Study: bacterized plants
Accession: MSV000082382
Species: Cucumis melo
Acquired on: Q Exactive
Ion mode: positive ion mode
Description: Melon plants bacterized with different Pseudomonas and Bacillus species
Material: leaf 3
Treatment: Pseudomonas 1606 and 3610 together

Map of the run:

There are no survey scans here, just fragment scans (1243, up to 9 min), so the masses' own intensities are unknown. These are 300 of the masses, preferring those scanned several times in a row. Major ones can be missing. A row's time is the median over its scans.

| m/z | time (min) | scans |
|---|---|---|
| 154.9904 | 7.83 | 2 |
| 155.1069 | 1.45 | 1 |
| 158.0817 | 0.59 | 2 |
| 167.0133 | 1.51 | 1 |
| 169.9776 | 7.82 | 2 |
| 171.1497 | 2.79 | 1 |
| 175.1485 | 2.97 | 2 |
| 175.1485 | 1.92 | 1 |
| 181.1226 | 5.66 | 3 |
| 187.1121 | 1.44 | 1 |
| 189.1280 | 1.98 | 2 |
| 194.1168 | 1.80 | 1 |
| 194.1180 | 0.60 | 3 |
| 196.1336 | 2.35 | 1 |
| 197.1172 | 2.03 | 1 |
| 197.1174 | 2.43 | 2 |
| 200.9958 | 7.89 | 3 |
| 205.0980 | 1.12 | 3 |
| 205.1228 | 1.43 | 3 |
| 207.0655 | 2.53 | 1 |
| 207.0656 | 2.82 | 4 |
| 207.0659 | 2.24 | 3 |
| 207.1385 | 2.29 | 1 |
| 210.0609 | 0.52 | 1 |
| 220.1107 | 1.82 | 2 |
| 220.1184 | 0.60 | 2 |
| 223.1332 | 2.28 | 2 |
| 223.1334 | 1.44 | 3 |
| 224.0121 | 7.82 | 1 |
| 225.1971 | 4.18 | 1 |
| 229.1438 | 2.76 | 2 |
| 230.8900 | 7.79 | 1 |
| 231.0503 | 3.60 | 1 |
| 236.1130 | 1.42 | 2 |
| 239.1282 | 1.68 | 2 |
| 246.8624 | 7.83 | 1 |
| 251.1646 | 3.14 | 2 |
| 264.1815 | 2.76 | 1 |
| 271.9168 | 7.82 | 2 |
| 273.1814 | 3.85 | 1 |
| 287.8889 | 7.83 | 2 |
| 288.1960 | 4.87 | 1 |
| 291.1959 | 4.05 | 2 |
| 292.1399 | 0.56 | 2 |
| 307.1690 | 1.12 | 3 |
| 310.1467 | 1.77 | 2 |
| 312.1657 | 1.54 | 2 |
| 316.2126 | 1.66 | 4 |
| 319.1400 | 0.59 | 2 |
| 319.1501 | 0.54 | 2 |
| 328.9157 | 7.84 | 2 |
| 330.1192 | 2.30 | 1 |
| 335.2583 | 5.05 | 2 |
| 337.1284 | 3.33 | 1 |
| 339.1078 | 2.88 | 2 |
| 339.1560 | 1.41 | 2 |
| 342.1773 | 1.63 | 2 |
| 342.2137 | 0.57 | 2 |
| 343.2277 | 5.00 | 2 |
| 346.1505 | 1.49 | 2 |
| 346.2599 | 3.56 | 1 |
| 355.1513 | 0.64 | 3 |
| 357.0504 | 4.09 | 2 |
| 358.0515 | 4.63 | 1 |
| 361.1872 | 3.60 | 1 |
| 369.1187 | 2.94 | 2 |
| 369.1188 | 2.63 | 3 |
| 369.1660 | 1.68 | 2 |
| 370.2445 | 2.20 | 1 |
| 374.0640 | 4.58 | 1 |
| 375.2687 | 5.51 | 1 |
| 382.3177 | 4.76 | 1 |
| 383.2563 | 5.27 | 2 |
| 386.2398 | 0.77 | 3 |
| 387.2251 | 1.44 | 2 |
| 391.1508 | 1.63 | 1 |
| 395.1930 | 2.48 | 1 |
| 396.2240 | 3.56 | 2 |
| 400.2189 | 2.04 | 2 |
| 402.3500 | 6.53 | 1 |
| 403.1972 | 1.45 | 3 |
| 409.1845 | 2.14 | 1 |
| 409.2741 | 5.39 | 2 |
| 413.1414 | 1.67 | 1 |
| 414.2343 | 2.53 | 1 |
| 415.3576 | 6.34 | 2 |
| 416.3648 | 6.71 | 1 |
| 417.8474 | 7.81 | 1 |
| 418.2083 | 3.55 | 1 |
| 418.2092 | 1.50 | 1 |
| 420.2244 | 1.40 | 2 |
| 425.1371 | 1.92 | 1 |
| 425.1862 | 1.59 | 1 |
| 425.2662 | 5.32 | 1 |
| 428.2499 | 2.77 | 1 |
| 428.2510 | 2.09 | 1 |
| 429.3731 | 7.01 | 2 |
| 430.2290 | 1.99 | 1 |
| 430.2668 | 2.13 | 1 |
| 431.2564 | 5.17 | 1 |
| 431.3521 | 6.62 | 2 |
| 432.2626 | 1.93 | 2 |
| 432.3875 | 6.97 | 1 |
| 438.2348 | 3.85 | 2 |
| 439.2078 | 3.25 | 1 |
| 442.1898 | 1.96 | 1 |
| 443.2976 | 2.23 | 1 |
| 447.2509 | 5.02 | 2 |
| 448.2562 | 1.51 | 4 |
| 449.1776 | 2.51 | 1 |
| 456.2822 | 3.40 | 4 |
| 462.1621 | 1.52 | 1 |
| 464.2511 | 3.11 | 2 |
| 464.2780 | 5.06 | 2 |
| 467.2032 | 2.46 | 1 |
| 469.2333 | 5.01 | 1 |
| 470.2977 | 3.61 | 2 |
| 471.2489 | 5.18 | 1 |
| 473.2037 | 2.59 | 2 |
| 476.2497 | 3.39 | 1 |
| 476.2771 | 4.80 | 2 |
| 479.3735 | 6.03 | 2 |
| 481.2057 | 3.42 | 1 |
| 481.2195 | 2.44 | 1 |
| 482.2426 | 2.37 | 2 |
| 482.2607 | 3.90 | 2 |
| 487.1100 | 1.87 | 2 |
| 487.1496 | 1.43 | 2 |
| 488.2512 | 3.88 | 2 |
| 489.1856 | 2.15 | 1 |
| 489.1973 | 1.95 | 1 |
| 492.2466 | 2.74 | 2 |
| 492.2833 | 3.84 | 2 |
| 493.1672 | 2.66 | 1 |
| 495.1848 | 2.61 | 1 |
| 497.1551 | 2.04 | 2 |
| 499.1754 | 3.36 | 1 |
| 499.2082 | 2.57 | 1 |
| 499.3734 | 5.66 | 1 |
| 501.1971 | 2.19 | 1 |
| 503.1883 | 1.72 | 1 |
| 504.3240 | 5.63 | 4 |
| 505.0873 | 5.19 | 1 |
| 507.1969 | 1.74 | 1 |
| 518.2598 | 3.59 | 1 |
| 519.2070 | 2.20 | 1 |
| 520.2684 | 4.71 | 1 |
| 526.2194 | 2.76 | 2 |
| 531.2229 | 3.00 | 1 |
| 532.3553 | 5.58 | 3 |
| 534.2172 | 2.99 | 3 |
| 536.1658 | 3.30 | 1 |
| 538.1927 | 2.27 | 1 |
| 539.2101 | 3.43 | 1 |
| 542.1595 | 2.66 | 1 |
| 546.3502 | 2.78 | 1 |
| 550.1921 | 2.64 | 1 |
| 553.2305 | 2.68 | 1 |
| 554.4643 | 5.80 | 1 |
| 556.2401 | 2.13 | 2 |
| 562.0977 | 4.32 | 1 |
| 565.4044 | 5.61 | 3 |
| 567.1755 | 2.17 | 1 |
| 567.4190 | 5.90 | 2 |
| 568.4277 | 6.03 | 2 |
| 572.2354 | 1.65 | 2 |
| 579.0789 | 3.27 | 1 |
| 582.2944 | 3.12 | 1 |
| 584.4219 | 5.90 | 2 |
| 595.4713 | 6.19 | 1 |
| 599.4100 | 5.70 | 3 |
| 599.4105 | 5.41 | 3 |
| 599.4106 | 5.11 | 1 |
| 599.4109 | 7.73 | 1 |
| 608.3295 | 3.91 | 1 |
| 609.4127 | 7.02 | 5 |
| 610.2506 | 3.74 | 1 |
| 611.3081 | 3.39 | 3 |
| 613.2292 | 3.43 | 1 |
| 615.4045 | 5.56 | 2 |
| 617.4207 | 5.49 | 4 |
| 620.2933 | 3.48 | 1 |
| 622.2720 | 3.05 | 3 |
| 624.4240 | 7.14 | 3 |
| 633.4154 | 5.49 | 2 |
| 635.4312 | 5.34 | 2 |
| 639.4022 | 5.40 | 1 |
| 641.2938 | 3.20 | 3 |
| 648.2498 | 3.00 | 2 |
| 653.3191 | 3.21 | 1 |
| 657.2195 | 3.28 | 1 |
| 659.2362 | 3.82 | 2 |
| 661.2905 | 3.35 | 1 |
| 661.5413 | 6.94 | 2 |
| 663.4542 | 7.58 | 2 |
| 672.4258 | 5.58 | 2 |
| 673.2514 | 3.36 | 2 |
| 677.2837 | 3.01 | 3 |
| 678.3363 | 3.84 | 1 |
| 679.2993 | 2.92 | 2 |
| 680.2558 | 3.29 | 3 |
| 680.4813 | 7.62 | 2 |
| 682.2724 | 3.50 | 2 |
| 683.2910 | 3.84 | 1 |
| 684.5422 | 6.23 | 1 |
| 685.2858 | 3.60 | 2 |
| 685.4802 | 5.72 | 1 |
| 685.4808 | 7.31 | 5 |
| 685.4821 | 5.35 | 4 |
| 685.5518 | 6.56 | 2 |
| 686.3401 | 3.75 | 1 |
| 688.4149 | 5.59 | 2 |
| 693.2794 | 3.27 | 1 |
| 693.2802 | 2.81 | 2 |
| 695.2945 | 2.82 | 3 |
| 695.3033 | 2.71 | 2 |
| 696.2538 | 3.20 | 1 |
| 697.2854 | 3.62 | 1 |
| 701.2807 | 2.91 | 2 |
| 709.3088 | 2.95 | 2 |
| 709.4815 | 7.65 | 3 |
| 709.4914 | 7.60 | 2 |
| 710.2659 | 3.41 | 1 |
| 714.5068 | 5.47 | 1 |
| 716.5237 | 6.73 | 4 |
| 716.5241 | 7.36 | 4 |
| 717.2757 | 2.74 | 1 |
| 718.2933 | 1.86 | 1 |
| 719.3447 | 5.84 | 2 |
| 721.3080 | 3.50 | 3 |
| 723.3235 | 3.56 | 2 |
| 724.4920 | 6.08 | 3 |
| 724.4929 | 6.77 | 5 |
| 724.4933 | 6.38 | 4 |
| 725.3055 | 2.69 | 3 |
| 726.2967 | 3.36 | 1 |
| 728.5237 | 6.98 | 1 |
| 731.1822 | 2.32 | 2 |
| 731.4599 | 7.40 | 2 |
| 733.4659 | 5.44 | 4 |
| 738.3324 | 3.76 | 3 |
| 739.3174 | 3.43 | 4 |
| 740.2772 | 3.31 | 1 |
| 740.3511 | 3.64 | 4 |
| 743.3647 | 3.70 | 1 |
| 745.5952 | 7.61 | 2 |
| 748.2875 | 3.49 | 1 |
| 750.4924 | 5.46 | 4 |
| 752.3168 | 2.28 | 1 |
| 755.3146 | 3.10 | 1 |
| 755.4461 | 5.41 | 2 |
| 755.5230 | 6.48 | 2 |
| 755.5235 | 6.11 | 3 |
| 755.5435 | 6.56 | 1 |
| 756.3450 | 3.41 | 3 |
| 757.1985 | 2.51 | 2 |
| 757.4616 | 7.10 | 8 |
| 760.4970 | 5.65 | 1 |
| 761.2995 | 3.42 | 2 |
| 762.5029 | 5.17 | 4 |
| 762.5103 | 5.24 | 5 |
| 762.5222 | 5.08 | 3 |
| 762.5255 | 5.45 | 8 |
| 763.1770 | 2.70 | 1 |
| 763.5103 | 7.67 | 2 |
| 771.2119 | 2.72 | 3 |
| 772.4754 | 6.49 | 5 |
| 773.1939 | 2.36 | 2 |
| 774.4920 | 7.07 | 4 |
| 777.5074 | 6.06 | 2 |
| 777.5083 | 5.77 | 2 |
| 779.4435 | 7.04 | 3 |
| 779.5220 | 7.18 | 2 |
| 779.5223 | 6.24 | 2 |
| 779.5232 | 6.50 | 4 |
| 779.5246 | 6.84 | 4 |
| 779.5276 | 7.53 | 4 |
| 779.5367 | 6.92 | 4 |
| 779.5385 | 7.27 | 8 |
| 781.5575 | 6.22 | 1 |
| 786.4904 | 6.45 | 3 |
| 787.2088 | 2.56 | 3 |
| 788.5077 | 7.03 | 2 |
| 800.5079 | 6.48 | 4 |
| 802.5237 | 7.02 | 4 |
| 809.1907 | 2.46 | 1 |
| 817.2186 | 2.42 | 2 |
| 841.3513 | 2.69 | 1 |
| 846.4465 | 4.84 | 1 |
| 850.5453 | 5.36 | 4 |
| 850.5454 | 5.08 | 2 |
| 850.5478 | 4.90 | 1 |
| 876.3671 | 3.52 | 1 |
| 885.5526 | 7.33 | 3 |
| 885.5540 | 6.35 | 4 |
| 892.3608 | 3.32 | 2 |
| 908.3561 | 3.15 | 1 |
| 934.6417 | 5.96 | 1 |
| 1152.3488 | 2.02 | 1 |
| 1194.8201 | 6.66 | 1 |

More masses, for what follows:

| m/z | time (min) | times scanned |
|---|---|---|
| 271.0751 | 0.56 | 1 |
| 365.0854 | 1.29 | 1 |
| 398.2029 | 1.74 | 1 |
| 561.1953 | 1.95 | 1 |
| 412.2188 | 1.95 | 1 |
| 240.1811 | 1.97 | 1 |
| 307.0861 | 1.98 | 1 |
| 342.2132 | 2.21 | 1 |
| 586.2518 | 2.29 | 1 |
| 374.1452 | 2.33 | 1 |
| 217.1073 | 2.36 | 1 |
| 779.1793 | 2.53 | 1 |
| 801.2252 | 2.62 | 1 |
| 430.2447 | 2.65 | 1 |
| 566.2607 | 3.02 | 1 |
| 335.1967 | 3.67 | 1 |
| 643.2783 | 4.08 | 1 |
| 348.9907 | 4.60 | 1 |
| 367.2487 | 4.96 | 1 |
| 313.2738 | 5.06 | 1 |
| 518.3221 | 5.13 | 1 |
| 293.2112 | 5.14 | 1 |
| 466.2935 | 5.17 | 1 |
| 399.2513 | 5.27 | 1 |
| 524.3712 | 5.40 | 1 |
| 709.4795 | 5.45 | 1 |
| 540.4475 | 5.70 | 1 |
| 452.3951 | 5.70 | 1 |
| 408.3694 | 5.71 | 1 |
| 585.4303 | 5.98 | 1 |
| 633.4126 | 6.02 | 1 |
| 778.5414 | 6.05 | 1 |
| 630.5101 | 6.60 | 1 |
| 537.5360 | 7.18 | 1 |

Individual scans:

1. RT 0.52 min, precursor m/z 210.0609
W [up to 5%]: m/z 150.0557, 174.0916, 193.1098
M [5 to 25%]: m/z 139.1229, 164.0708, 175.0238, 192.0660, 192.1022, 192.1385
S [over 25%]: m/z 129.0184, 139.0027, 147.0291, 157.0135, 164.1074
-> [M+NH4]+ of C6H8O7; best candidate, uncertain: Citric acid, O=C(O)CC(O)(CC(=O)O)C(=O)O. A better scan would help confirm this. (p = 0.60).
Possible structures for C6H8O7 [M+NH4]+ (probability): Citric acid, O=C(O)CC(O)(CC(=O)O)C(=O)O 60% | 2-(dioxiran-3-ylmethyl)-2-hydroxybutanedioic acid, O=C(O)CC(O)(CC1OO1)C(=O)O 10% | 2-[(3R)-3,5,5-trihydroxy-2-oxooxolan-3-yl]acetic acid, O=C(O)CC1(O)CC(O)(O)OC1=O 5% | 1-hydroxypropane-1,1,3-tricarboxylic acid, O=C(O)CCC(O)(C(=O)O)C(=O)O 4% | something else 21%

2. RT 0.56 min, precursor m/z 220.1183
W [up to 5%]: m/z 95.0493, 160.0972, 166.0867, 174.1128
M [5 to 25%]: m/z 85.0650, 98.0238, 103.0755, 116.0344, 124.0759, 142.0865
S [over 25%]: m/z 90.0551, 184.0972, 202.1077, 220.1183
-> Putatively pantothenic acid (C9H17NO5, [M+H]+): OCC(C)(C)C(O)C(=O)NCCC(=O)O

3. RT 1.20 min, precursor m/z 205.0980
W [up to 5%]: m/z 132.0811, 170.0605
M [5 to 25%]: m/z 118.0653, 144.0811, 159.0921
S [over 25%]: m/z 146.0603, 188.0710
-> Putatively Tryptophan (C11H12N2O2, [M+H]+): NC(Cc1c[nH]c2ccccc12)C(=O)O The spectrum does not separate it from O=C(O)CNCc1c[nH]c2ccccc12.

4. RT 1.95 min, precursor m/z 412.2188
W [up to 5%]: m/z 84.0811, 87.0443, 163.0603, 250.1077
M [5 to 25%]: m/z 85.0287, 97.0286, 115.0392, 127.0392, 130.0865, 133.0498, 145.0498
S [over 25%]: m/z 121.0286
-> [M+NH4]+ of C17H30O10; a weak lead is 3-Hexenylvicianoside, CCC=CCCOC1OC(COC2OCC(O)C(O)C2O)C(O)C(O)C1O or something close to it. (p = 0.61)

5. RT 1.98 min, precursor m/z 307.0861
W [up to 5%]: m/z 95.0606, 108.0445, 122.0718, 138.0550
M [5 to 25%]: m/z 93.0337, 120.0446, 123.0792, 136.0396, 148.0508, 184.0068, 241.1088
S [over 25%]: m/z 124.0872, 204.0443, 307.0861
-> Likely Cc1cc(C)nc(NS(=O)(=O)c2ccc(NC=O)cc2)n1 (C13H14N4O3S, [M+H]+). (p = 0.73).
Possible structures for C13H14N4O3S [M+H]+ (probability): Cc1cc(C)nc(NS(=O)(=O)c2ccc(NC=O)cc2)n1 73% | something else 27%

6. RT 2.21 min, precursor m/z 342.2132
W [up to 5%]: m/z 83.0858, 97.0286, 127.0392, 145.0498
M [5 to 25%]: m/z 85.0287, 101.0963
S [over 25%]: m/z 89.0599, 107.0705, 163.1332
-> [M+NH4]+ of C14H28O8; probably CCCCOCCOCCOC1OC(CO)C(O)C(O)C1O or a near isomer. (p = 0.74)

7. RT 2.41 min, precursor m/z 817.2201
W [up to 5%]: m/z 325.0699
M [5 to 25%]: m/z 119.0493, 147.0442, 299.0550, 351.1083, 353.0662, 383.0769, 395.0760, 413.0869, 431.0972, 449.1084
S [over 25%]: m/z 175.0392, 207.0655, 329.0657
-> [M+H]+ of C38H40O20; a weak lead is 7-O-(6-sinapoylglucosyl)isoorientin, COc1cc(C=CC(=O)OCC2OC(Oc3cc4oc(-c5ccc(O)c(O)c5)cc(=O)c4c(O)c3C3OC(CO)C(O)C(O)C3O)C(O)C(O)C2O)cc(OC)c1O or something close to it. (p = 0.53). Likely class: Flavonoids.
Possible structures for C38H40O20 [M+H]+ (probability): 7-O-(6-sinapoylglucosyl)isoorientin, COc1cc(C=CC(=O)OCC2OC(Oc3cc4oc(-c5ccc(O)c(O)c5)cc(=O)c4c(O)c3C3OC(CO)C(O)C(O)C3O)C(O)C(O)C2O)cc(OC)c1O 27% | something else 73%

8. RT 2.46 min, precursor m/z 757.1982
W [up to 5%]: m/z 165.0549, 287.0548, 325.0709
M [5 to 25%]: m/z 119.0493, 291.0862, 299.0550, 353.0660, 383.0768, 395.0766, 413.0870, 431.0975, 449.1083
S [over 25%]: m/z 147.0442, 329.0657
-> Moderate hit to Isoorientin-2''-O-(6'''-(E)-P-coumaroyl)-glucoside, O=C(C=Cc1ccc(O)cc1)OCC1OC(OC2C(c3c(O)cc4oc(-c5ccc(O)c(O)c5)cc(=O)c4c3O)OC(CO)C(O)C2O)C(O)C(O)C1O; C36H36O18 as [M+H]+. The formula is firmer than the structure.

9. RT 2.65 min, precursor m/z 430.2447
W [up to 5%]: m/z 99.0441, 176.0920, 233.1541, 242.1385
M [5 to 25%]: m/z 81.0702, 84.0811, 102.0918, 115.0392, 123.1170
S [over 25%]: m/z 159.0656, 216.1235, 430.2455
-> Likely COC(=O)CCC(=O)OCCN1C(C)(C)CC(OC(=O)CCC(=O)OC)CC1(C)C (C21H35NO8, [M+H]+). (p = 0.78).
Possible structures for C21H35NO8 [M+H]+ (probability): COC(=O)CCC(=O)OCCN1C(C)(C)CC(OC(=O)CCC(=O)OC)CC1(C)C 78% | something else 22%

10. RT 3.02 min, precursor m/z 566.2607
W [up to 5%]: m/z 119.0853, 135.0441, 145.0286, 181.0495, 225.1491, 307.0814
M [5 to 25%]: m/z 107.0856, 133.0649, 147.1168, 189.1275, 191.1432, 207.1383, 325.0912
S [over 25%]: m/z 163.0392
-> [M+NH4]+ of C28H36O11; a weak lead is CC(=O)C=CC1=C(C)C(O)C(OC2OC(COC(=O)C=Cc3ccc(O)c(O)c3)C(O)C(O)C2O)CC1(C)C or something close to it. (p = 0.51).
Possible structures for C28H36O11 [M+NH4]+ (probability): CC(=O)C=CC1=C(C)C(O)C(OC2OC(COC(=O)C=Cc3ccc(O)c(O)c3)C(O)C(O)C2O)CC1(C)C 27% | CC1=CC(=O)CC(C)(C)C1(O)C=CC(C)OC1OC(COC(=O)C=Cc2ccc(O)c(O)c2)C(O)C(O)C1O 25% | something else 48%

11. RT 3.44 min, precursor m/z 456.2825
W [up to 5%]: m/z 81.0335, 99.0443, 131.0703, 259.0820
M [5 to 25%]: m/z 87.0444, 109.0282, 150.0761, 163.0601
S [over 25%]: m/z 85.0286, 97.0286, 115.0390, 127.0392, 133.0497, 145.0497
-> [M+NH4]+ of C20H38O10; a weak lead is CCCCCCCCOC1OC(COC2OC(C)C(O)C(O)C2O)C(O)C(O)C1O or something close to it. (p = 0.52)

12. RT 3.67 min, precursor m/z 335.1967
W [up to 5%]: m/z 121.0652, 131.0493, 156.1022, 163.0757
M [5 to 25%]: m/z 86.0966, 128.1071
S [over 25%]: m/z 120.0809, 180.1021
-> [M+H]+ of C18H26N2O4; a weak lead is COC(=O)C(Cc1ccccc1)NC(=O)C(CC(C)C)NC(C)=O or something close to it. (p = 0.63) Likely class: Carboxylic acids and derivatives.

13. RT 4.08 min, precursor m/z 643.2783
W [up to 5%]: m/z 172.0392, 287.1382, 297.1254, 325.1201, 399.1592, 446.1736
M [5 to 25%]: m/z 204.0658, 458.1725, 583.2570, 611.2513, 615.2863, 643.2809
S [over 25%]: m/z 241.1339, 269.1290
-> [M+H]+ of C35H38N4O8; best candidate, uncertain: Ep-PxB-6, C=CC1=C(C)C(=Cc2[nH]c(C3c4[nH]c(Cc5[nH]c(C=O)c(C)c5CCO)c(C)c4C(=O)C3C(=O)OC)c(CCC(=O)O)c2C)NC1=O. (p = 0.51).
Possible structures for C35H38N4O8 [M+H]+ (probability): Ep-PxB-6, C=CC1=C(C)C(=Cc2[nH]c(C3c4[nH]c(Cc5[nH]c(C=O)c(C)c5CCO)c(C)c4C(=O)C3C(=O)OC)c(CCC(=O)O)c2C)NC1=O 51% | C=CC1=C(C)C(Cc2[nH]c(C3c4[nH]c(Cc5[nH]c(C=O)c(C=O)c5CC)c(C)c4C(=O)C3C(=O)OC)c(CCC(=O)O)c2C)NC1=O (in silico) 3% | something else 46%

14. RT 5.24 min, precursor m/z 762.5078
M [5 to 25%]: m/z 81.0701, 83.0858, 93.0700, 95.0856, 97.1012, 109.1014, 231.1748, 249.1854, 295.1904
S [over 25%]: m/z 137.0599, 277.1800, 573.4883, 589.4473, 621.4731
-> Probably PE 36:4, C41H74NO8P, as [M+Na]+. This ion alone may not settle the call. (p = 0.75)

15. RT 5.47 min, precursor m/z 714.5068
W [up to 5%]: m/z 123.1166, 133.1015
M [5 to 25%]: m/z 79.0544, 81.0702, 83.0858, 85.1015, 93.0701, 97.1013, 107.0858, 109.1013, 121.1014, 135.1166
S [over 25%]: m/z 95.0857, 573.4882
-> PE 34:3, C39H72NO8P, [M+H]+; phosphatidylethanolamine by its class-specific fragments.

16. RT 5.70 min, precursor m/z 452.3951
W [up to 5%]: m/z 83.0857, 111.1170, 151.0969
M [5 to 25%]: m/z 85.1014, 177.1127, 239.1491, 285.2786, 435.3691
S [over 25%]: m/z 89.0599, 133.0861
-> [M+NH4]+ of C24H50O6; a weak lead is CCCCCCCCCCCCCCOCCOCCOCCOCCOCCO or something close to it. (p = 0.55) Likely class: Organooxygen compounds.

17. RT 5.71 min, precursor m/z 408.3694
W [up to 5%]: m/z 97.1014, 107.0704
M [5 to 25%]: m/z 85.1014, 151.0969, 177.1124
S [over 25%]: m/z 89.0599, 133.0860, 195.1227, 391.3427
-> [M+NH4]+ of C22H46O5; a weak lead is 2-[2-[2-(2-tetradecoxyethoxy)ethoxy]ethoxy]ethanol, CCCCCCCCCCCCCCOCCOCCOCCOCCO or something close to it. (p = 0.69)

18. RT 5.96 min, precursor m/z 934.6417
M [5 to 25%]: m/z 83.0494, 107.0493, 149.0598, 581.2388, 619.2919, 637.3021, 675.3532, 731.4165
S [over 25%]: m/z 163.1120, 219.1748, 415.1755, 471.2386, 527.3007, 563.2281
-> Likely CC(C)(C)c1cc(CCC(=O)OCC(CO)(COC(=O)CCc2cc(C(C)(C)C)c(O)c(C(C)(C)C)c2)COC(=O)CCc2cc(C(C)(C)C)c(O)c(C(C)(C)C)c2)cc(C(C)(C)C)c1O (C56H84O10, [M+NH4]+). (p = 0.75).
Possible structures for C56H84O10 [M+NH4]+ (probability): CC(C)(C)c1cc(CCC(=O)OCC(CO)(COC(=O)CCc2cc(C(C)(C)C)c(O)c(C(C)(C)C)c2)COC(=O)CCc2cc(C(C)(C)C)c(O)c(C(C)(C)C)c2)cc(C(C)(C)C)c1O 75% | something else 25%

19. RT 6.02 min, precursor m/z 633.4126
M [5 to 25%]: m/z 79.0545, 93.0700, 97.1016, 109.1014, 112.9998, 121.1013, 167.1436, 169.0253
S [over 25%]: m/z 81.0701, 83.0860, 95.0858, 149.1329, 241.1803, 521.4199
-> A weak lead: PA 30:2;O, C33H61O9P, [M+H]+. (p = 0.66)

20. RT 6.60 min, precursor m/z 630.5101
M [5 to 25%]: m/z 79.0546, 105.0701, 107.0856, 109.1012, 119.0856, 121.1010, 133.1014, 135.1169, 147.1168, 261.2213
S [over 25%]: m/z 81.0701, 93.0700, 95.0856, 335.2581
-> [M+NH4]+ of DG 18:3_18:3, C39H64O5 (rule-based lipid annotation). Double-bond positions are not determined.

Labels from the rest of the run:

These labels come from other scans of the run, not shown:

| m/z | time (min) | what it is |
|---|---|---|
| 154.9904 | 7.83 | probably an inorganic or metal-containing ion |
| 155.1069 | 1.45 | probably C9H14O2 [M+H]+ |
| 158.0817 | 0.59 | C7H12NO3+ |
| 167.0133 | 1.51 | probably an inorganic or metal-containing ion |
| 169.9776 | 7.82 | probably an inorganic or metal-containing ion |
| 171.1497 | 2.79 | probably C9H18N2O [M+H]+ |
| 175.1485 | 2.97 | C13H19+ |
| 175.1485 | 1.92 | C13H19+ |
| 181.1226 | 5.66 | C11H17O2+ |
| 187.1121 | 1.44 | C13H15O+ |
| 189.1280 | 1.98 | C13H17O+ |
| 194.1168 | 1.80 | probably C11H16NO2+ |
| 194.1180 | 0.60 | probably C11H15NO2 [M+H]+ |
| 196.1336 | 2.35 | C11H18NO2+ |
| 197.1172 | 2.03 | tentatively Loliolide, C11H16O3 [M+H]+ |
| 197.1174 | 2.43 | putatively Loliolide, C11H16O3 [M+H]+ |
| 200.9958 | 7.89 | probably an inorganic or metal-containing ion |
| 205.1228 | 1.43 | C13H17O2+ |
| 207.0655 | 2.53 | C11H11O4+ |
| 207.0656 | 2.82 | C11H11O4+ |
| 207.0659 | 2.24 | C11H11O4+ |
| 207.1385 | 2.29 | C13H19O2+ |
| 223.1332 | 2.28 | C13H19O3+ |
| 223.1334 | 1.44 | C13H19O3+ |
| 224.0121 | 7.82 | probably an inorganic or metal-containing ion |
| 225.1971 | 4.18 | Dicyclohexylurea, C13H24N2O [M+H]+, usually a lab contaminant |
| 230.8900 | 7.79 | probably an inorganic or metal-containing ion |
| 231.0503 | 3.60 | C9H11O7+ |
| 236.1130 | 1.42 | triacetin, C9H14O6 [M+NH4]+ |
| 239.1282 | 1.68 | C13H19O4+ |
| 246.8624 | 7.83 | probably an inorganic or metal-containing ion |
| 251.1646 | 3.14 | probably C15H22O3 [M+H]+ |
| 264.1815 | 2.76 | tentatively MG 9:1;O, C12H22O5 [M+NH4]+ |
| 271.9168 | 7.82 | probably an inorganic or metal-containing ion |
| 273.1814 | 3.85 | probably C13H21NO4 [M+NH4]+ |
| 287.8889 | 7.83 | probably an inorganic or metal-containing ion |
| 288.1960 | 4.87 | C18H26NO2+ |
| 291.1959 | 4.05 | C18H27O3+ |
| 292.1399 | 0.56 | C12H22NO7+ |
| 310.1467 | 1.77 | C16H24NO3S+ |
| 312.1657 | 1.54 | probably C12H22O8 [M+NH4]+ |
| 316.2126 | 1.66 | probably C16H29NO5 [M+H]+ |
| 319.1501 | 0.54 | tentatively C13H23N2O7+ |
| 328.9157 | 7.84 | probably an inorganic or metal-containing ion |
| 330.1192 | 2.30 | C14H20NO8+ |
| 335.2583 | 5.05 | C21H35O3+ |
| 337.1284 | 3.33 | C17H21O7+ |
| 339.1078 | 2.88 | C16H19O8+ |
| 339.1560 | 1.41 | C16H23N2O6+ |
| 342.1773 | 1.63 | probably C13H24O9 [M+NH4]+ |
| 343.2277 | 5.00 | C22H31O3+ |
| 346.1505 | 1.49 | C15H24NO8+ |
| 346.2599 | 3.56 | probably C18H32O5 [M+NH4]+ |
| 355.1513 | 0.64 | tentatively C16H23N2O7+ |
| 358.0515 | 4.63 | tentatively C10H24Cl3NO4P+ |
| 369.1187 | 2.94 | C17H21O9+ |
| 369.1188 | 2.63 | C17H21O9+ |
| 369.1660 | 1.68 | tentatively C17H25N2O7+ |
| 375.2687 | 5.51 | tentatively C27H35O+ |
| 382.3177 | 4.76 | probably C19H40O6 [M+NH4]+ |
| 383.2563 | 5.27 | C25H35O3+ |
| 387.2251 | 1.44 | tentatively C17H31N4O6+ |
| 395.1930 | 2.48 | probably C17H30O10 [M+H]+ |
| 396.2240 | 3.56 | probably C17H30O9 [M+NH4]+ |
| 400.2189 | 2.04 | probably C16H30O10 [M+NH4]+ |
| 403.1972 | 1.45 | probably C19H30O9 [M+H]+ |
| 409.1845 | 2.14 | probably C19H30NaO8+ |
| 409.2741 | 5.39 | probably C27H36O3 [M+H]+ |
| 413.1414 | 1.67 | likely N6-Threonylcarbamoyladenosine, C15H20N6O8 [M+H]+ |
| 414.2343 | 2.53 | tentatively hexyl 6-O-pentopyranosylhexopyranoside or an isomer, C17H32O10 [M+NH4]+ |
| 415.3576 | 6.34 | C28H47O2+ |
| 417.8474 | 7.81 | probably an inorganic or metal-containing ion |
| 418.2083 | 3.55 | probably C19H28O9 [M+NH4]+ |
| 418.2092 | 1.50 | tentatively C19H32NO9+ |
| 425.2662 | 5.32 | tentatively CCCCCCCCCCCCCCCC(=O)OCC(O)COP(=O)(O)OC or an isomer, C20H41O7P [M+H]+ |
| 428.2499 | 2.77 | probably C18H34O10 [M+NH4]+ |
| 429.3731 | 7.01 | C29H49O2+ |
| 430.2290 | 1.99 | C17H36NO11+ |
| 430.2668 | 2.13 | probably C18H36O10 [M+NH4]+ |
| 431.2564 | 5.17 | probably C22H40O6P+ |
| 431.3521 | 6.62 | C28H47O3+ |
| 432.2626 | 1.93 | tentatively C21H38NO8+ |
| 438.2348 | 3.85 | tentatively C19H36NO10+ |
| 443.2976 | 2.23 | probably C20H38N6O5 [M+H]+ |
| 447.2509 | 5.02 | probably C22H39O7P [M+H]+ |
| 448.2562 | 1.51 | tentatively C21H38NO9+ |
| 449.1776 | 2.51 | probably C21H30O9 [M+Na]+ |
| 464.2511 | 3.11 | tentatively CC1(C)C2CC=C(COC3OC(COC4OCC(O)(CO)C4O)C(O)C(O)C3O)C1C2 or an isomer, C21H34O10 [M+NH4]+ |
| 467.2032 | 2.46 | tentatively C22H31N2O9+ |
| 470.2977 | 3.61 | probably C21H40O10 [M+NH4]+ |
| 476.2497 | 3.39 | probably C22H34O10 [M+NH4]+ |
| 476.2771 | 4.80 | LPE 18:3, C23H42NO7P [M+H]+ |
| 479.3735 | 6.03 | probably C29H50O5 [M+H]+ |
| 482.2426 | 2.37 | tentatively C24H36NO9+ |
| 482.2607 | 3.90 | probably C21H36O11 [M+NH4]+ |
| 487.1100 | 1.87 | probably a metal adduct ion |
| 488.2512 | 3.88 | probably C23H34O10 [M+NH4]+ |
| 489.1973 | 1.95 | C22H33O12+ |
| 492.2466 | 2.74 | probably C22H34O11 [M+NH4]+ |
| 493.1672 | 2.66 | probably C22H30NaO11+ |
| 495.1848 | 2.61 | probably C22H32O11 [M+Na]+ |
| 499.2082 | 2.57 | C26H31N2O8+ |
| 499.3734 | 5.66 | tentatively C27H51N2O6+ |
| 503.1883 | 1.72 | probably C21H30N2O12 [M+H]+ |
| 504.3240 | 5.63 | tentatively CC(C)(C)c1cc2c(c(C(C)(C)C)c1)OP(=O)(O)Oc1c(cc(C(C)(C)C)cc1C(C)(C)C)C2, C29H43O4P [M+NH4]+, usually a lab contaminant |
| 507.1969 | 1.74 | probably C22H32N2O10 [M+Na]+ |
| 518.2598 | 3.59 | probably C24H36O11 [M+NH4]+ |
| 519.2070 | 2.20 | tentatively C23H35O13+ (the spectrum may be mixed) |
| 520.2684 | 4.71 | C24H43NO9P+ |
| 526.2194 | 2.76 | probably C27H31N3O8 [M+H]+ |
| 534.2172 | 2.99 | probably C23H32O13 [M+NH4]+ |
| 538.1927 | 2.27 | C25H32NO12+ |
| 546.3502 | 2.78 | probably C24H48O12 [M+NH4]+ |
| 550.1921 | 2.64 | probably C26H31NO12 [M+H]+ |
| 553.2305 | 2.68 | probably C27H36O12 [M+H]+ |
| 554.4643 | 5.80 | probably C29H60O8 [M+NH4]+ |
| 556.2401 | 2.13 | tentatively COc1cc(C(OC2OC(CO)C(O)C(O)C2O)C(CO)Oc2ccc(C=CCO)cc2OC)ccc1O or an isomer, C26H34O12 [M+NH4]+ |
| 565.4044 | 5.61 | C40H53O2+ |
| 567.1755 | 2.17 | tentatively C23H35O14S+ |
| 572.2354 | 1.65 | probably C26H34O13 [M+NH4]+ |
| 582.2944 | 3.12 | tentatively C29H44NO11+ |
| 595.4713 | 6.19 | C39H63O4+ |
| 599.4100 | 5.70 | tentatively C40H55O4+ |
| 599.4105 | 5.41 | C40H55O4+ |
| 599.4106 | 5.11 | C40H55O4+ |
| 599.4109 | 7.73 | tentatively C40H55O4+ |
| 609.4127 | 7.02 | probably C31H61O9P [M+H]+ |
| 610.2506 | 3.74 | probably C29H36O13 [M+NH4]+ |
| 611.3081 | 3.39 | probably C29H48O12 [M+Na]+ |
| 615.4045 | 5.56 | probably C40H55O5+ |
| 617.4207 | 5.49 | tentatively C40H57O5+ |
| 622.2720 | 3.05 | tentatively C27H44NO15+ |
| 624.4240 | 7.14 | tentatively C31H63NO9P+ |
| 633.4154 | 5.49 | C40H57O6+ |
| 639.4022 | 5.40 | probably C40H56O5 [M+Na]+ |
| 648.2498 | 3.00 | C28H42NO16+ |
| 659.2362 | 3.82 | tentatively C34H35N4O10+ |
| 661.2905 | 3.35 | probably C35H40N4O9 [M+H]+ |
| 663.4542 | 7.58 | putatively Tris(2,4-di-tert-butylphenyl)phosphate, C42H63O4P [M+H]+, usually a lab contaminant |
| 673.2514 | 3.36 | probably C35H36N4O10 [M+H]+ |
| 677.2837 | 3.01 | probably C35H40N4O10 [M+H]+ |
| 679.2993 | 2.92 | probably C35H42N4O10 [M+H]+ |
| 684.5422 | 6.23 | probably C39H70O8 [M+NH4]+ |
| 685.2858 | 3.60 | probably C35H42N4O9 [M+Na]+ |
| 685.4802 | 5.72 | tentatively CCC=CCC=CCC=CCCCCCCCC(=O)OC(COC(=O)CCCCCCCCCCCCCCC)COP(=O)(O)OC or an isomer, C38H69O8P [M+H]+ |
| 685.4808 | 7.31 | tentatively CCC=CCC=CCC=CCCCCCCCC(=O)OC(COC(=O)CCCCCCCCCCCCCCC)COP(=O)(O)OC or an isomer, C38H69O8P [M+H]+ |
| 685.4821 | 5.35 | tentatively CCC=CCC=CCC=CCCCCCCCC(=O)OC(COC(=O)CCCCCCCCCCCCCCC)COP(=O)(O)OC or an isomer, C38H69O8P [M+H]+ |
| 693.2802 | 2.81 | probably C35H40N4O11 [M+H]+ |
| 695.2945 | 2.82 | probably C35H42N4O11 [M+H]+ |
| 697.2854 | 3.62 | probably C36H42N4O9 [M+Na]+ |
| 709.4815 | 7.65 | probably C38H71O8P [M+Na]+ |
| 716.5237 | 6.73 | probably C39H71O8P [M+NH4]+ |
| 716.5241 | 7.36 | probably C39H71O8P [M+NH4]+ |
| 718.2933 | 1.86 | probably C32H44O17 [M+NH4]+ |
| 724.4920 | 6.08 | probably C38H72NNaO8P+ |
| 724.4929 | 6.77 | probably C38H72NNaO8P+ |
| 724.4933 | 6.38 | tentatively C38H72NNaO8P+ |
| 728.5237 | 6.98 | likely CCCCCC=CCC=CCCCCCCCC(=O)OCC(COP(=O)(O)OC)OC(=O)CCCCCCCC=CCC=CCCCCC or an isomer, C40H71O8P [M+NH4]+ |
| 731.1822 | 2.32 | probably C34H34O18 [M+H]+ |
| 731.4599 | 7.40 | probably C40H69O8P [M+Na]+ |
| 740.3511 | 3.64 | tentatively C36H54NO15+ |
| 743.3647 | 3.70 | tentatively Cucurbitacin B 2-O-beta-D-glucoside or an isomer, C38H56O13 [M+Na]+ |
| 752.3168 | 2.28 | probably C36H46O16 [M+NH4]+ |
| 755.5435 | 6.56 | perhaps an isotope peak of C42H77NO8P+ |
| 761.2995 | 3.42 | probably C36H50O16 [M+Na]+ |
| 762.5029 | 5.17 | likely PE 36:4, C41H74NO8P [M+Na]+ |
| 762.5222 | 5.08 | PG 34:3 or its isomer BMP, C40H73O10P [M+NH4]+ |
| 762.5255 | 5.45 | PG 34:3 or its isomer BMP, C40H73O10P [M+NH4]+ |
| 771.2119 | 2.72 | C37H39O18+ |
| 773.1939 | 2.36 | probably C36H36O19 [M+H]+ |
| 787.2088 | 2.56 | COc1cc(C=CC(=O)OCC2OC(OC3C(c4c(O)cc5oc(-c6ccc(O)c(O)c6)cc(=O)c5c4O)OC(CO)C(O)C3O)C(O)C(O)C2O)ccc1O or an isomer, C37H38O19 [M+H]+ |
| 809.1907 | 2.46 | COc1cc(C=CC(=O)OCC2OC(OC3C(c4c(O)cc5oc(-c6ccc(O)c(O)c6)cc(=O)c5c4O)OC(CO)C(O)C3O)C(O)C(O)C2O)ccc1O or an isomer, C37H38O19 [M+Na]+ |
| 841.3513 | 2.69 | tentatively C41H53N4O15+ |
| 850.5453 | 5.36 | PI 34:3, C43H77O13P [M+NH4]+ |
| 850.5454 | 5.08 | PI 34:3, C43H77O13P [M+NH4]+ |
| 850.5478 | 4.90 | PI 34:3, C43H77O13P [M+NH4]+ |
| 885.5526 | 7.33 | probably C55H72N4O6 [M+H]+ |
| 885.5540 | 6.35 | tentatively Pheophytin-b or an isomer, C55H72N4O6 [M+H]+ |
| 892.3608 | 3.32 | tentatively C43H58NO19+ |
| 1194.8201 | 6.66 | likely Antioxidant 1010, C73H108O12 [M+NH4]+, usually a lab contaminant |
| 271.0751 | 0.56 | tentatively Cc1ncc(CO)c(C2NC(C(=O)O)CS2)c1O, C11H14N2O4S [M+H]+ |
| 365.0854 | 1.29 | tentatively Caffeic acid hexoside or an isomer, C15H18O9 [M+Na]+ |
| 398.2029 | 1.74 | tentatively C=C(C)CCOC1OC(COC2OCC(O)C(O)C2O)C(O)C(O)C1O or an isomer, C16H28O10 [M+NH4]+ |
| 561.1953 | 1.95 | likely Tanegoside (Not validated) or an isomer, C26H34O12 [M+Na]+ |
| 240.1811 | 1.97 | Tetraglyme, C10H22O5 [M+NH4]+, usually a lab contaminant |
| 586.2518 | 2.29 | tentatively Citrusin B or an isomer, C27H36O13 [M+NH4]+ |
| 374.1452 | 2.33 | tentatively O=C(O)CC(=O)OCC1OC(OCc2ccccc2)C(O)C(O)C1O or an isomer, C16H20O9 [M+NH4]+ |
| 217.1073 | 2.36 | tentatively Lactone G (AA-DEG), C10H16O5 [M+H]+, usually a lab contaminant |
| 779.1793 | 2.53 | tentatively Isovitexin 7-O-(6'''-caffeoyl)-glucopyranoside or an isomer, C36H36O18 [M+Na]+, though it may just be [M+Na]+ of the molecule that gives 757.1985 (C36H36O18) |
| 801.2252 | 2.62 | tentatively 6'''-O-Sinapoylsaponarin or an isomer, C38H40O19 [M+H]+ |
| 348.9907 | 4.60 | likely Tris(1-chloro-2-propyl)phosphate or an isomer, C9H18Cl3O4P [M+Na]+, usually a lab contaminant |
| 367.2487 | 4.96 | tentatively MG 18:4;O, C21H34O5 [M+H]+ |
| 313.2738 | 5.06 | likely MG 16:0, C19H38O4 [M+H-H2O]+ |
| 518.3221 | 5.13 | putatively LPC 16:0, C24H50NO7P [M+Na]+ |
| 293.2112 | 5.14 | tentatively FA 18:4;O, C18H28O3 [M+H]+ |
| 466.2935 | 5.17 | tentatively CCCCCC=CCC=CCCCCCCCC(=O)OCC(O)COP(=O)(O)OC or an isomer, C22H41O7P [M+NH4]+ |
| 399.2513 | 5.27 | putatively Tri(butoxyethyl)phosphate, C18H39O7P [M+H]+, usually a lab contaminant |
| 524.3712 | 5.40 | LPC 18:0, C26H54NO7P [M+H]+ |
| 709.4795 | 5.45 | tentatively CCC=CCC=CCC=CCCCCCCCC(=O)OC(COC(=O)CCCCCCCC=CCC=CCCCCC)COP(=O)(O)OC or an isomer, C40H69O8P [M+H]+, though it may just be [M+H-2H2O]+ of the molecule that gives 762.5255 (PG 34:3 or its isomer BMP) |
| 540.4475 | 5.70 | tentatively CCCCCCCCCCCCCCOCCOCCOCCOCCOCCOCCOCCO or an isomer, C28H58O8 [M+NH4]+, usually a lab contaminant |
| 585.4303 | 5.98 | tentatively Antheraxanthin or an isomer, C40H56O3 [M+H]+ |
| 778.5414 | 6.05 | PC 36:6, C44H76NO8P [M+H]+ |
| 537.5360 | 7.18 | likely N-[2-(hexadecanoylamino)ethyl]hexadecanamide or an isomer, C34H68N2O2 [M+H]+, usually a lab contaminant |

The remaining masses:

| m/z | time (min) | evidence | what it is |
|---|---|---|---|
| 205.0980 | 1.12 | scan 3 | putatively Tryptophan or an isomer, C11H12N2O2 [M+H]+ |
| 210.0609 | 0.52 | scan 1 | tentatively Citric acid, C6H8O7 [M+NH4]+ |
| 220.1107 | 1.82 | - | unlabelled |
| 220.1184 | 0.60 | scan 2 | putatively pantothenic acid, C9H17NO5 [M+H]+ |
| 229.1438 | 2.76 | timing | probably [M+H-H2O]+ of the molecule that gives 264.1815 (tentatively MG 9:1;O) |
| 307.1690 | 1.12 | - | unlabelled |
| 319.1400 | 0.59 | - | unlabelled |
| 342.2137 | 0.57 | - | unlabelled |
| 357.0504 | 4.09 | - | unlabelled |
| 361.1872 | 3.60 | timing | probably [M+H-H2O]+ of the molecule that gives 396.2240 (C17H30O9) |
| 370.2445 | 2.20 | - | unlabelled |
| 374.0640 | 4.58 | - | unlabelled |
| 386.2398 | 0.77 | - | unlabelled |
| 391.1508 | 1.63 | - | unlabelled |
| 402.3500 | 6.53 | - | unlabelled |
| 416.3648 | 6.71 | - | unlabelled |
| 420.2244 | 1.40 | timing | probably [M+NH4]+ of the molecule that gives 403.1972 (C19H30O9) |
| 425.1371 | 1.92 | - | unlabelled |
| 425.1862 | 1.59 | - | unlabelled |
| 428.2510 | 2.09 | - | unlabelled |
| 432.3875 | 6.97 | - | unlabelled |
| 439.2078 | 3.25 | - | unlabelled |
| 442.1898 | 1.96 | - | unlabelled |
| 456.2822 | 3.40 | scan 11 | tentatively CCCCCCCCOC1OC(COC2OC(C)C(O)C(O)C2O)C(O)C(O)C1O or an isomer, C20H38O10 [M+NH4]+ |
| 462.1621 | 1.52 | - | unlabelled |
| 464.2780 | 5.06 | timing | probably [M+NH4]+ of the molecule that gives 447.2509 (C22H39O7P) |
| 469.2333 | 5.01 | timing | probably [M+Na]+ of the molecule that gives 447.2509 (C22H39O7P) |
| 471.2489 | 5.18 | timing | probably [M+Na]+ of the molecule that gives 466.2935 (tentatively CCCCCC=CCC=CCCCCCCCC(=O)OCC(O)COP(=O)(O)OC or an isomer) |
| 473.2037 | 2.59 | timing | probably [M+H]+ of the molecule that gives 495.1848 (C22H32O11) |
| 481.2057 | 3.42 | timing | probably [M+Na]+ of the molecule that gives 476.2497 (C22H34O10) |
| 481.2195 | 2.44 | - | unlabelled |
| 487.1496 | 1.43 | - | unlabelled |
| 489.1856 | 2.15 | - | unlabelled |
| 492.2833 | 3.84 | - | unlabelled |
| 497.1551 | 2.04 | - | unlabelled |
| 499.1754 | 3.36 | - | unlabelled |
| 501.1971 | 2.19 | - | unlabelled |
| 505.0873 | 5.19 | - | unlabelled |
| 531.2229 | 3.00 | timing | probably [M+H-H2O]+ of the molecule that gives 566.2607 (C28H36O11) |
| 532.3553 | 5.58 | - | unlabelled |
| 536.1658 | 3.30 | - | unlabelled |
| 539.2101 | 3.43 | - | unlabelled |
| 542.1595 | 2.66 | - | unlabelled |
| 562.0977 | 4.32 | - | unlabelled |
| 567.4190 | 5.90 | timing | probably [M+H-H2O]+ of the molecule that gives 585.4303 (tentatively Antheraxanthin or an isomer) |
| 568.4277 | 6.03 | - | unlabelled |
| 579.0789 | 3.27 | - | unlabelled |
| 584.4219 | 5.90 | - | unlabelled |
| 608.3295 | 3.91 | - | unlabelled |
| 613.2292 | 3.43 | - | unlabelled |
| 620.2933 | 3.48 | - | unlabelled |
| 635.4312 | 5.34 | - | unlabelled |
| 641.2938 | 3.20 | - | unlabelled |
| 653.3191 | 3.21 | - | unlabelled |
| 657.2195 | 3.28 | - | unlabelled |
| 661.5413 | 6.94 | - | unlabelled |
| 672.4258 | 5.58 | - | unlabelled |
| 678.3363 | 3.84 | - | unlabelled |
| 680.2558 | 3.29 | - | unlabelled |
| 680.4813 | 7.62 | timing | probably [M+NH4]+ of the molecule that gives 663.4542 (putatively Tris(2,4-di-tert-butylphenyl)phosphate), usually a lab contaminant |
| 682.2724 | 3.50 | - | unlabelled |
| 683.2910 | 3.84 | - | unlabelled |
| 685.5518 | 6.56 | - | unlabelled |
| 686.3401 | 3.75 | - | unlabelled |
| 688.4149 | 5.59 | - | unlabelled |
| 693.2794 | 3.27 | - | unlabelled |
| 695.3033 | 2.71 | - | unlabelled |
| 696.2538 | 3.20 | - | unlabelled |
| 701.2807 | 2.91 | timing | probably [M+Na]+ of the molecule that gives 679.2993 (C35H42N4O10) |
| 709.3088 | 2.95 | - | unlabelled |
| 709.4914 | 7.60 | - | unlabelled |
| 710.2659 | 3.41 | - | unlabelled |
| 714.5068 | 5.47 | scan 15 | PE 34:3, C39H72NO8P [M+H]+ |
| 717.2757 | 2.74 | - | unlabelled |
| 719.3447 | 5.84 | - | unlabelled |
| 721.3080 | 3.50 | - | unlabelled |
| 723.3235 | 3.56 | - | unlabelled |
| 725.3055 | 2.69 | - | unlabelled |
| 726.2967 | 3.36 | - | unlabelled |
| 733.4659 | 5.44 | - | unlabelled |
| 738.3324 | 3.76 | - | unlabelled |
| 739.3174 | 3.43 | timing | probably [M+H]+ of the molecule that gives 761.2995 (C36H50O16) |
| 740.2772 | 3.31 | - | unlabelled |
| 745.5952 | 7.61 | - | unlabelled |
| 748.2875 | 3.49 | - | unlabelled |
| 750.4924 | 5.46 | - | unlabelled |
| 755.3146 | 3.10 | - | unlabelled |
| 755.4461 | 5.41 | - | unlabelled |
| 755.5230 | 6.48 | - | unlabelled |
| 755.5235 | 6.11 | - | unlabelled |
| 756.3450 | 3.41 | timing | probably [M+NH4]+ of the molecule that gives 761.2995 (C36H50O16) |
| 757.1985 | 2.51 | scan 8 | tentatively Isoorientin-2''-O-(6'''-(E)-P-coumaroyl)-glucoside or an isomer, C36H36O18 [M+H]+ |
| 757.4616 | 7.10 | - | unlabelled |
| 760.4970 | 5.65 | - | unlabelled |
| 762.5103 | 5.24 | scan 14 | likely PE 36:4, C41H74NO8P [M+Na]+ |
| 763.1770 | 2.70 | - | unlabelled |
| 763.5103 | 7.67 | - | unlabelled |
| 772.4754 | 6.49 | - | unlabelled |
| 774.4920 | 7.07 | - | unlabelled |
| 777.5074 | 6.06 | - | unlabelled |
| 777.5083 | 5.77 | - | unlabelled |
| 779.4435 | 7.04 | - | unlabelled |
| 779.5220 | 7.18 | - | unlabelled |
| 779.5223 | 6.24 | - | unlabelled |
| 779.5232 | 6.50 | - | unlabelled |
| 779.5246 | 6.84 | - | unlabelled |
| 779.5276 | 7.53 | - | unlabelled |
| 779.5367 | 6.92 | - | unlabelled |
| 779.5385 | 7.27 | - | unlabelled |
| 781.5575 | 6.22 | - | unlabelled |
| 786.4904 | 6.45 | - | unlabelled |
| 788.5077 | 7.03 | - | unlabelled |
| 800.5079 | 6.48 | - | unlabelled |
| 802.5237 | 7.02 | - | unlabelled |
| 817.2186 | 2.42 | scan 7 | tentatively 7-O-(6-sinapoylglucosyl)isoorientin or an isomer, C38H40O20 [M+H]+ |
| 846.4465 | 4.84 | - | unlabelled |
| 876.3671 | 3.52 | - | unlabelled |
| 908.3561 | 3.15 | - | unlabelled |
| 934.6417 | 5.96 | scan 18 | likely CC(C)(C)c1cc(CCC(=O)OCC(CO)(COC(=O)CCc2cc(C(C)(C)C)c(O)c(C(C)(C)C)c2)COC(=O)CCc2cc(C(C)(C)C)c(O)c(C(C)(C)C)c2)cc(C(C)(C)C)c1O, C56H84O10 [M+NH4]+, usually a lab contaminant |
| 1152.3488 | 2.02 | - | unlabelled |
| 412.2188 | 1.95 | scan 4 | tentatively 3-Hexenylvicianoside or an isomer, C17H30O10 [M+NH4]+ |
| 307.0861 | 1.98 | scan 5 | likely Cc1cc(C)nc(NS(=O)(=O)c2ccc(NC=O)cc2)n1, C13H14N4O3S [M+H]+ |
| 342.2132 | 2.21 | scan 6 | likely CCCCOCCOCCOC1OC(CO)C(O)C(O)C1O or an isomer, C14H28O8 [M+NH4]+, usually a lab contaminant |
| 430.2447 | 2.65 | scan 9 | likely COC(=O)CCC(=O)OCCN1C(C)(C)CC(OC(=O)CCC(=O)OC)CC1(C)C, C21H35NO8 [M+H]+, usually a lab contaminant |
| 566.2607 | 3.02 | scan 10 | tentatively CC(=O)C=CC1=C(C)C(O)C(OC2OC(COC(=O)C=Cc3ccc(O)c(O)c3)C(O)C(O)C2O)CC1(C)C or an isomer, C28H36O11 [M+NH4]+ |
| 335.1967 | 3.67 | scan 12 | tentatively COC(=O)C(Cc1ccccc1)NC(=O)C(CC(C)C)NC(C)=O or an isomer, C18H26N2O4 [M+H]+ |
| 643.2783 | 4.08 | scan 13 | tentatively Ep-PxB-6, C35H38N4O8 [M+H]+ |
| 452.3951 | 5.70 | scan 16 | tentatively CCCCCCCCCCCCCCOCCOCCOCCOCCOCCO or an isomer, C24H50O6 [M+NH4]+, usually a lab contaminant |
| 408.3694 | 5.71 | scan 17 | tentatively 2-[2-[2-(2-tetradecoxyethoxy)ethoxy]ethoxy]ethanol or an isomer, C22H46O5 [M+NH4]+, usually a lab contaminant |
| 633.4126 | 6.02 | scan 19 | tentatively PA 30:2;O, C33H61O9P [M+H]+ |
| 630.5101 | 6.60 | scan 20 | DG 18:3_18:3, C39H64O5 [M+NH4]+ |

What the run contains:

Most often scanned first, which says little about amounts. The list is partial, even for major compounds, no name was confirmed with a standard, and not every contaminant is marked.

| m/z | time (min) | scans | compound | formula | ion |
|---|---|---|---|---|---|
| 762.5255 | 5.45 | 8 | PG 34:3 or its isomer BMP | C40H73O10P | [M+NH4]+ |
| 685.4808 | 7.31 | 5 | tentatively CCC=CCC=CCC=CCCCCCCCC(=O)OC(COC(=O)CCCCCCCCCCCCCCC)COP(=O)(O)OC or an isomer | C38H69O8P | [M+H]+ |
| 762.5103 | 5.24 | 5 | likely PE 36:4 | C41H74NO8P | [M+Na]+ |
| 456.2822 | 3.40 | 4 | tentatively CCCCCCCCOC1OC(COC2OC(C)C(O)C(O)C2O)C(O)C(O)C1O or an isomer | C20H38O10 | [M+NH4]+ |
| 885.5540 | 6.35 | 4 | tentatively Pheophytin-b or an isomer | C55H72N4O6 | [M+H]+ |
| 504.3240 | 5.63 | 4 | tentatively CC(C)(C)c1cc2c(c(C(C)(C)C)c1)OP(=O)(O)Oc1c(cc(C(C)(C)C)cc1C(C)(C)C)C2, usually a lab contaminant | C29H43O4P | [M+NH4]+ |
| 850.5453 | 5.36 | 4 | PI 34:3 | C43H77O13P | [M+NH4]+ |
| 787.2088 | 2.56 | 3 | COc1cc(C=CC(=O)OCC2OC(OC3C(c4c(O)cc5oc(-c6ccc(O)c(O)c6)cc(=O)c5c4O)OC(CO)C(O)C3O)C(O)C(O)C2O)ccc1O or an isomer | C37H38O19 | [M+H]+ |
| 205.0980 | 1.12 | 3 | putatively Tryptophan or an isomer | C11H12N2O2 | [M+H]+ |
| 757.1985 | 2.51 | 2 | tentatively Isoorientin-2''-O-(6'''-(E)-P-coumaroyl)-glucoside or an isomer | C36H36O18 | [M+H]+ |
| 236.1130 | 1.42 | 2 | triacetin | C9H14O6 | [M+NH4]+ |
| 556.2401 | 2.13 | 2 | tentatively COc1cc(C(OC2OC(CO)C(O)C(O)C2O)C(CO)Oc2ccc(C=CCO)cc2OC)ccc1O or an isomer | C26H34O12 | [M+NH4]+ |
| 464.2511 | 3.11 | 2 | tentatively CC1(C)C2CC=C(COC3OC(COC4OCC(O)(CO)C4O)C(O)C(O)C3O)C1C2 or an isomer | C21H34O10 | [M+NH4]+ |
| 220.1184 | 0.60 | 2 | putatively pantothenic acid | C9H17NO5 | [M+H]+ |
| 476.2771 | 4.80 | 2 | LPE 18:3 | C23H42NO7P | [M+H]+ |
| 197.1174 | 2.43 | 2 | putatively Loliolide | C11H16O3 | [M+H]+ |
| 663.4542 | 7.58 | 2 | putatively Tris(2,4-di-tert-butylphenyl)phosphate, usually a lab contaminant | C42H63O4P | [M+H]+ |
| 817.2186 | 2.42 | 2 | tentatively 7-O-(6-sinapoylglucosyl)isoorientin or an isomer | C38H40O20 | [M+H]+ |
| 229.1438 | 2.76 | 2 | tentatively MG 9:1;O | C12H22O5 | probably [M+H-H2O]+ |
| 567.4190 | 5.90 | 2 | tentatively Antheraxanthin or an isomer | C40H56O3 | probably [M+H-H2O]+ |
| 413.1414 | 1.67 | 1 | likely N6-Threonylcarbamoyladenosine | C15H20N6O8 | [M+H]+ |
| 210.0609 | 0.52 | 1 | tentatively Citric acid | C6H8O7 | [M+NH4]+ |
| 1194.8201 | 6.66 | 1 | likely Antioxidant 1010, usually a lab contaminant | C73H108O12 | [M+NH4]+ |
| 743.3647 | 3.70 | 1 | tentatively Cucurbitacin B 2-O-beta-D-glucoside or an isomer | C38H56O13 | [M+Na]+ |
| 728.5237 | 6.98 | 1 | likely CCCCCC=CCC=CCCCCCCCC(=O)OCC(COP(=O)(O)OC)OC(=O)CCCCCCCC=CCC=CCCCCC or an isomer | C40H71O8P | [M+NH4]+ |
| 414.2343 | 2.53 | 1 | tentatively hexyl 6-O-pentopyranosylhexopyranoside or an isomer | C17H32O10 | [M+NH4]+ |
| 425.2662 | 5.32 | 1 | tentatively CCCCCCCCCCCCCCCC(=O)OCC(O)COP(=O)(O)OC or an isomer | C20H41O7P | [M+H]+ |
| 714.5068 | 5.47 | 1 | PE 34:3 | C39H72NO8P | [M+H]+ |
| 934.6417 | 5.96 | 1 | likely CC(C)(C)c1cc(CCC(=O)OCC(CO)(COC(=O)CCc2cc(C(C)(C)C)c(O)c(C(C)(C)C)c2)COC(=O)CCc2cc(C(C)(C)C)c(O)c(C(C)(C)C)c2)cc(C(C)(C)C)c1O, usually a lab contaminant | C56H84O10 | [M+NH4]+ |
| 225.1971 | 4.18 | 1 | Dicyclohexylurea, usually a lab contaminant | C13H24N2O | [M+H]+ |
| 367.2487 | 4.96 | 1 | tentatively MG 18:4;O | C21H34O5 | [M+H]+ |
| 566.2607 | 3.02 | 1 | tentatively CC(=O)C=CC1=C(C)C(O)C(OC2OC(COC(=O)C=Cc3ccc(O)c(O)c3)C(O)C(O)C2O)CC1(C)C or an isomer | C28H36O11 | [M+NH4]+ |
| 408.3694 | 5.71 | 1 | tentatively 2-[2-[2-(2-tetradecoxyethoxy)ethoxy]ethoxy]ethanol or an isomer, usually a lab contaminant | C22H46O5 | [M+NH4]+ |
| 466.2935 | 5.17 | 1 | tentatively CCCCCC=CCC=CCCCCCCCC(=O)OCC(O)COP(=O)(O)OC or an isomer | C22H41O7P | [M+NH4]+ |
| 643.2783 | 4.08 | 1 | tentatively Ep-PxB-6 | C35H38N4O8 | [M+H]+ |
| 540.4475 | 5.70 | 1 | tentatively CCCCCCCCCCCCCCOCCOCCOCCOCCOCCOCCOCCO or an isomer, usually a lab contaminant | C28H58O8 | [M+NH4]+ |
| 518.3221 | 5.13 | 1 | putatively LPC 16:0 | C24H50NO7P | [M+Na]+ |
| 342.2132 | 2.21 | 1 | likely CCCCOCCOCCOC1OC(CO)C(O)C(O)C1O or an isomer, usually a lab contaminant | C14H28O8 | [M+NH4]+ |
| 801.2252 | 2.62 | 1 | tentatively 6'''-O-Sinapoylsaponarin or an isomer | C38H40O19 | [M+H]+ |
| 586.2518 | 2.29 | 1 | tentatively Citrusin B or an isomer | C27H36O13 | [M+NH4]+ |
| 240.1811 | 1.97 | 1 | Tetraglyme, usually a lab contaminant | C10H22O5 | [M+NH4]+ |
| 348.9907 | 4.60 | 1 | likely Tris(1-chloro-2-propyl)phosphate or an isomer, usually a lab contaminant | C9H18Cl3O4P | [M+Na]+ |
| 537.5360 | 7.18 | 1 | likely N-[2-(hexadecanoylamino)ethyl]hexadecanamide or an isomer, usually a lab contaminant | C34H68N2O2 | [M+H]+ |
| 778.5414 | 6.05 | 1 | PC 36:6 | C44H76NO8P | [M+H]+ |
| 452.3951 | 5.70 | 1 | tentatively CCCCCCCCCCCCCCOCCOCCOCCOCCOCCO or an isomer, usually a lab contaminant | C24H50O6 | [M+NH4]+ |
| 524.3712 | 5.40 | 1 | LPC 18:0 | C26H54NO7P | [M+H]+ |
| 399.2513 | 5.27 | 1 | putatively Tri(butoxyethyl)phosphate, usually a lab contaminant | C18H39O7P | [M+H]+ |
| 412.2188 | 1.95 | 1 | tentatively 3-Hexenylvicianoside or an isomer | C17H30O10 | [M+NH4]+ |
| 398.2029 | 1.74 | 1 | tentatively C=C(C)CCOC1OC(COC2OCC(O)C(O)C2O)C(O)C(O)C1O or an isomer | C16H28O10 | [M+NH4]+ |
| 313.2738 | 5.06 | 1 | likely MG 16:0 | C19H38O4 | [M+H-H2O]+ |
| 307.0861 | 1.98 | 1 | likely Cc1cc(C)nc(NS(=O)(=O)c2ccc(NC=O)cc2)n1 | C13H14N4O3S | [M+H]+ |
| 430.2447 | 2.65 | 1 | likely COC(=O)CCC(=O)OCCN1C(C)(C)CC(OC(=O)CCC(=O)OC)CC1(C)C, usually a lab contaminant | C21H35NO8 | [M+H]+ |
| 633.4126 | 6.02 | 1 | tentatively PA 30:2;O | C33H61O9P | [M+H]+ |
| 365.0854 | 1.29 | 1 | tentatively Caffeic acid hexoside or an isomer | C15H18O9 | [M+Na]+ |
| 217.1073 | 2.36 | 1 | tentatively Lactone G (AA-DEG), usually a lab contaminant | C10H16O5 | [M+H]+ |
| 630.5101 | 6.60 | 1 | DG 18:3_18:3 | C39H64O5 | [M+NH4]+ |
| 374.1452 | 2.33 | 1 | tentatively O=C(O)CC(=O)OCC1OC(OCc2ccccc2)C(O)C(O)C1O or an isomer | C16H20O9 | [M+NH4]+ |
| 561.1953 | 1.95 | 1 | likely Tanegoside (Not validated) or an isomer | C26H34O12 | [M+Na]+ |
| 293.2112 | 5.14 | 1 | tentatively FA 18:4;O | C18H28O3 | [M+H]+ |
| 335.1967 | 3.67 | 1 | tentatively COC(=O)C(Cc1ccccc1)NC(=O)C(CC(C)C)NC(C)=O or an isomer | C18H26N2O4 | [M+H]+ |
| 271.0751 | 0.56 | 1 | tentatively Cc1ncc(CO)c(C2NC(C(=O)O)CS2)c1O | C11H14N2O4S | [M+H]+ |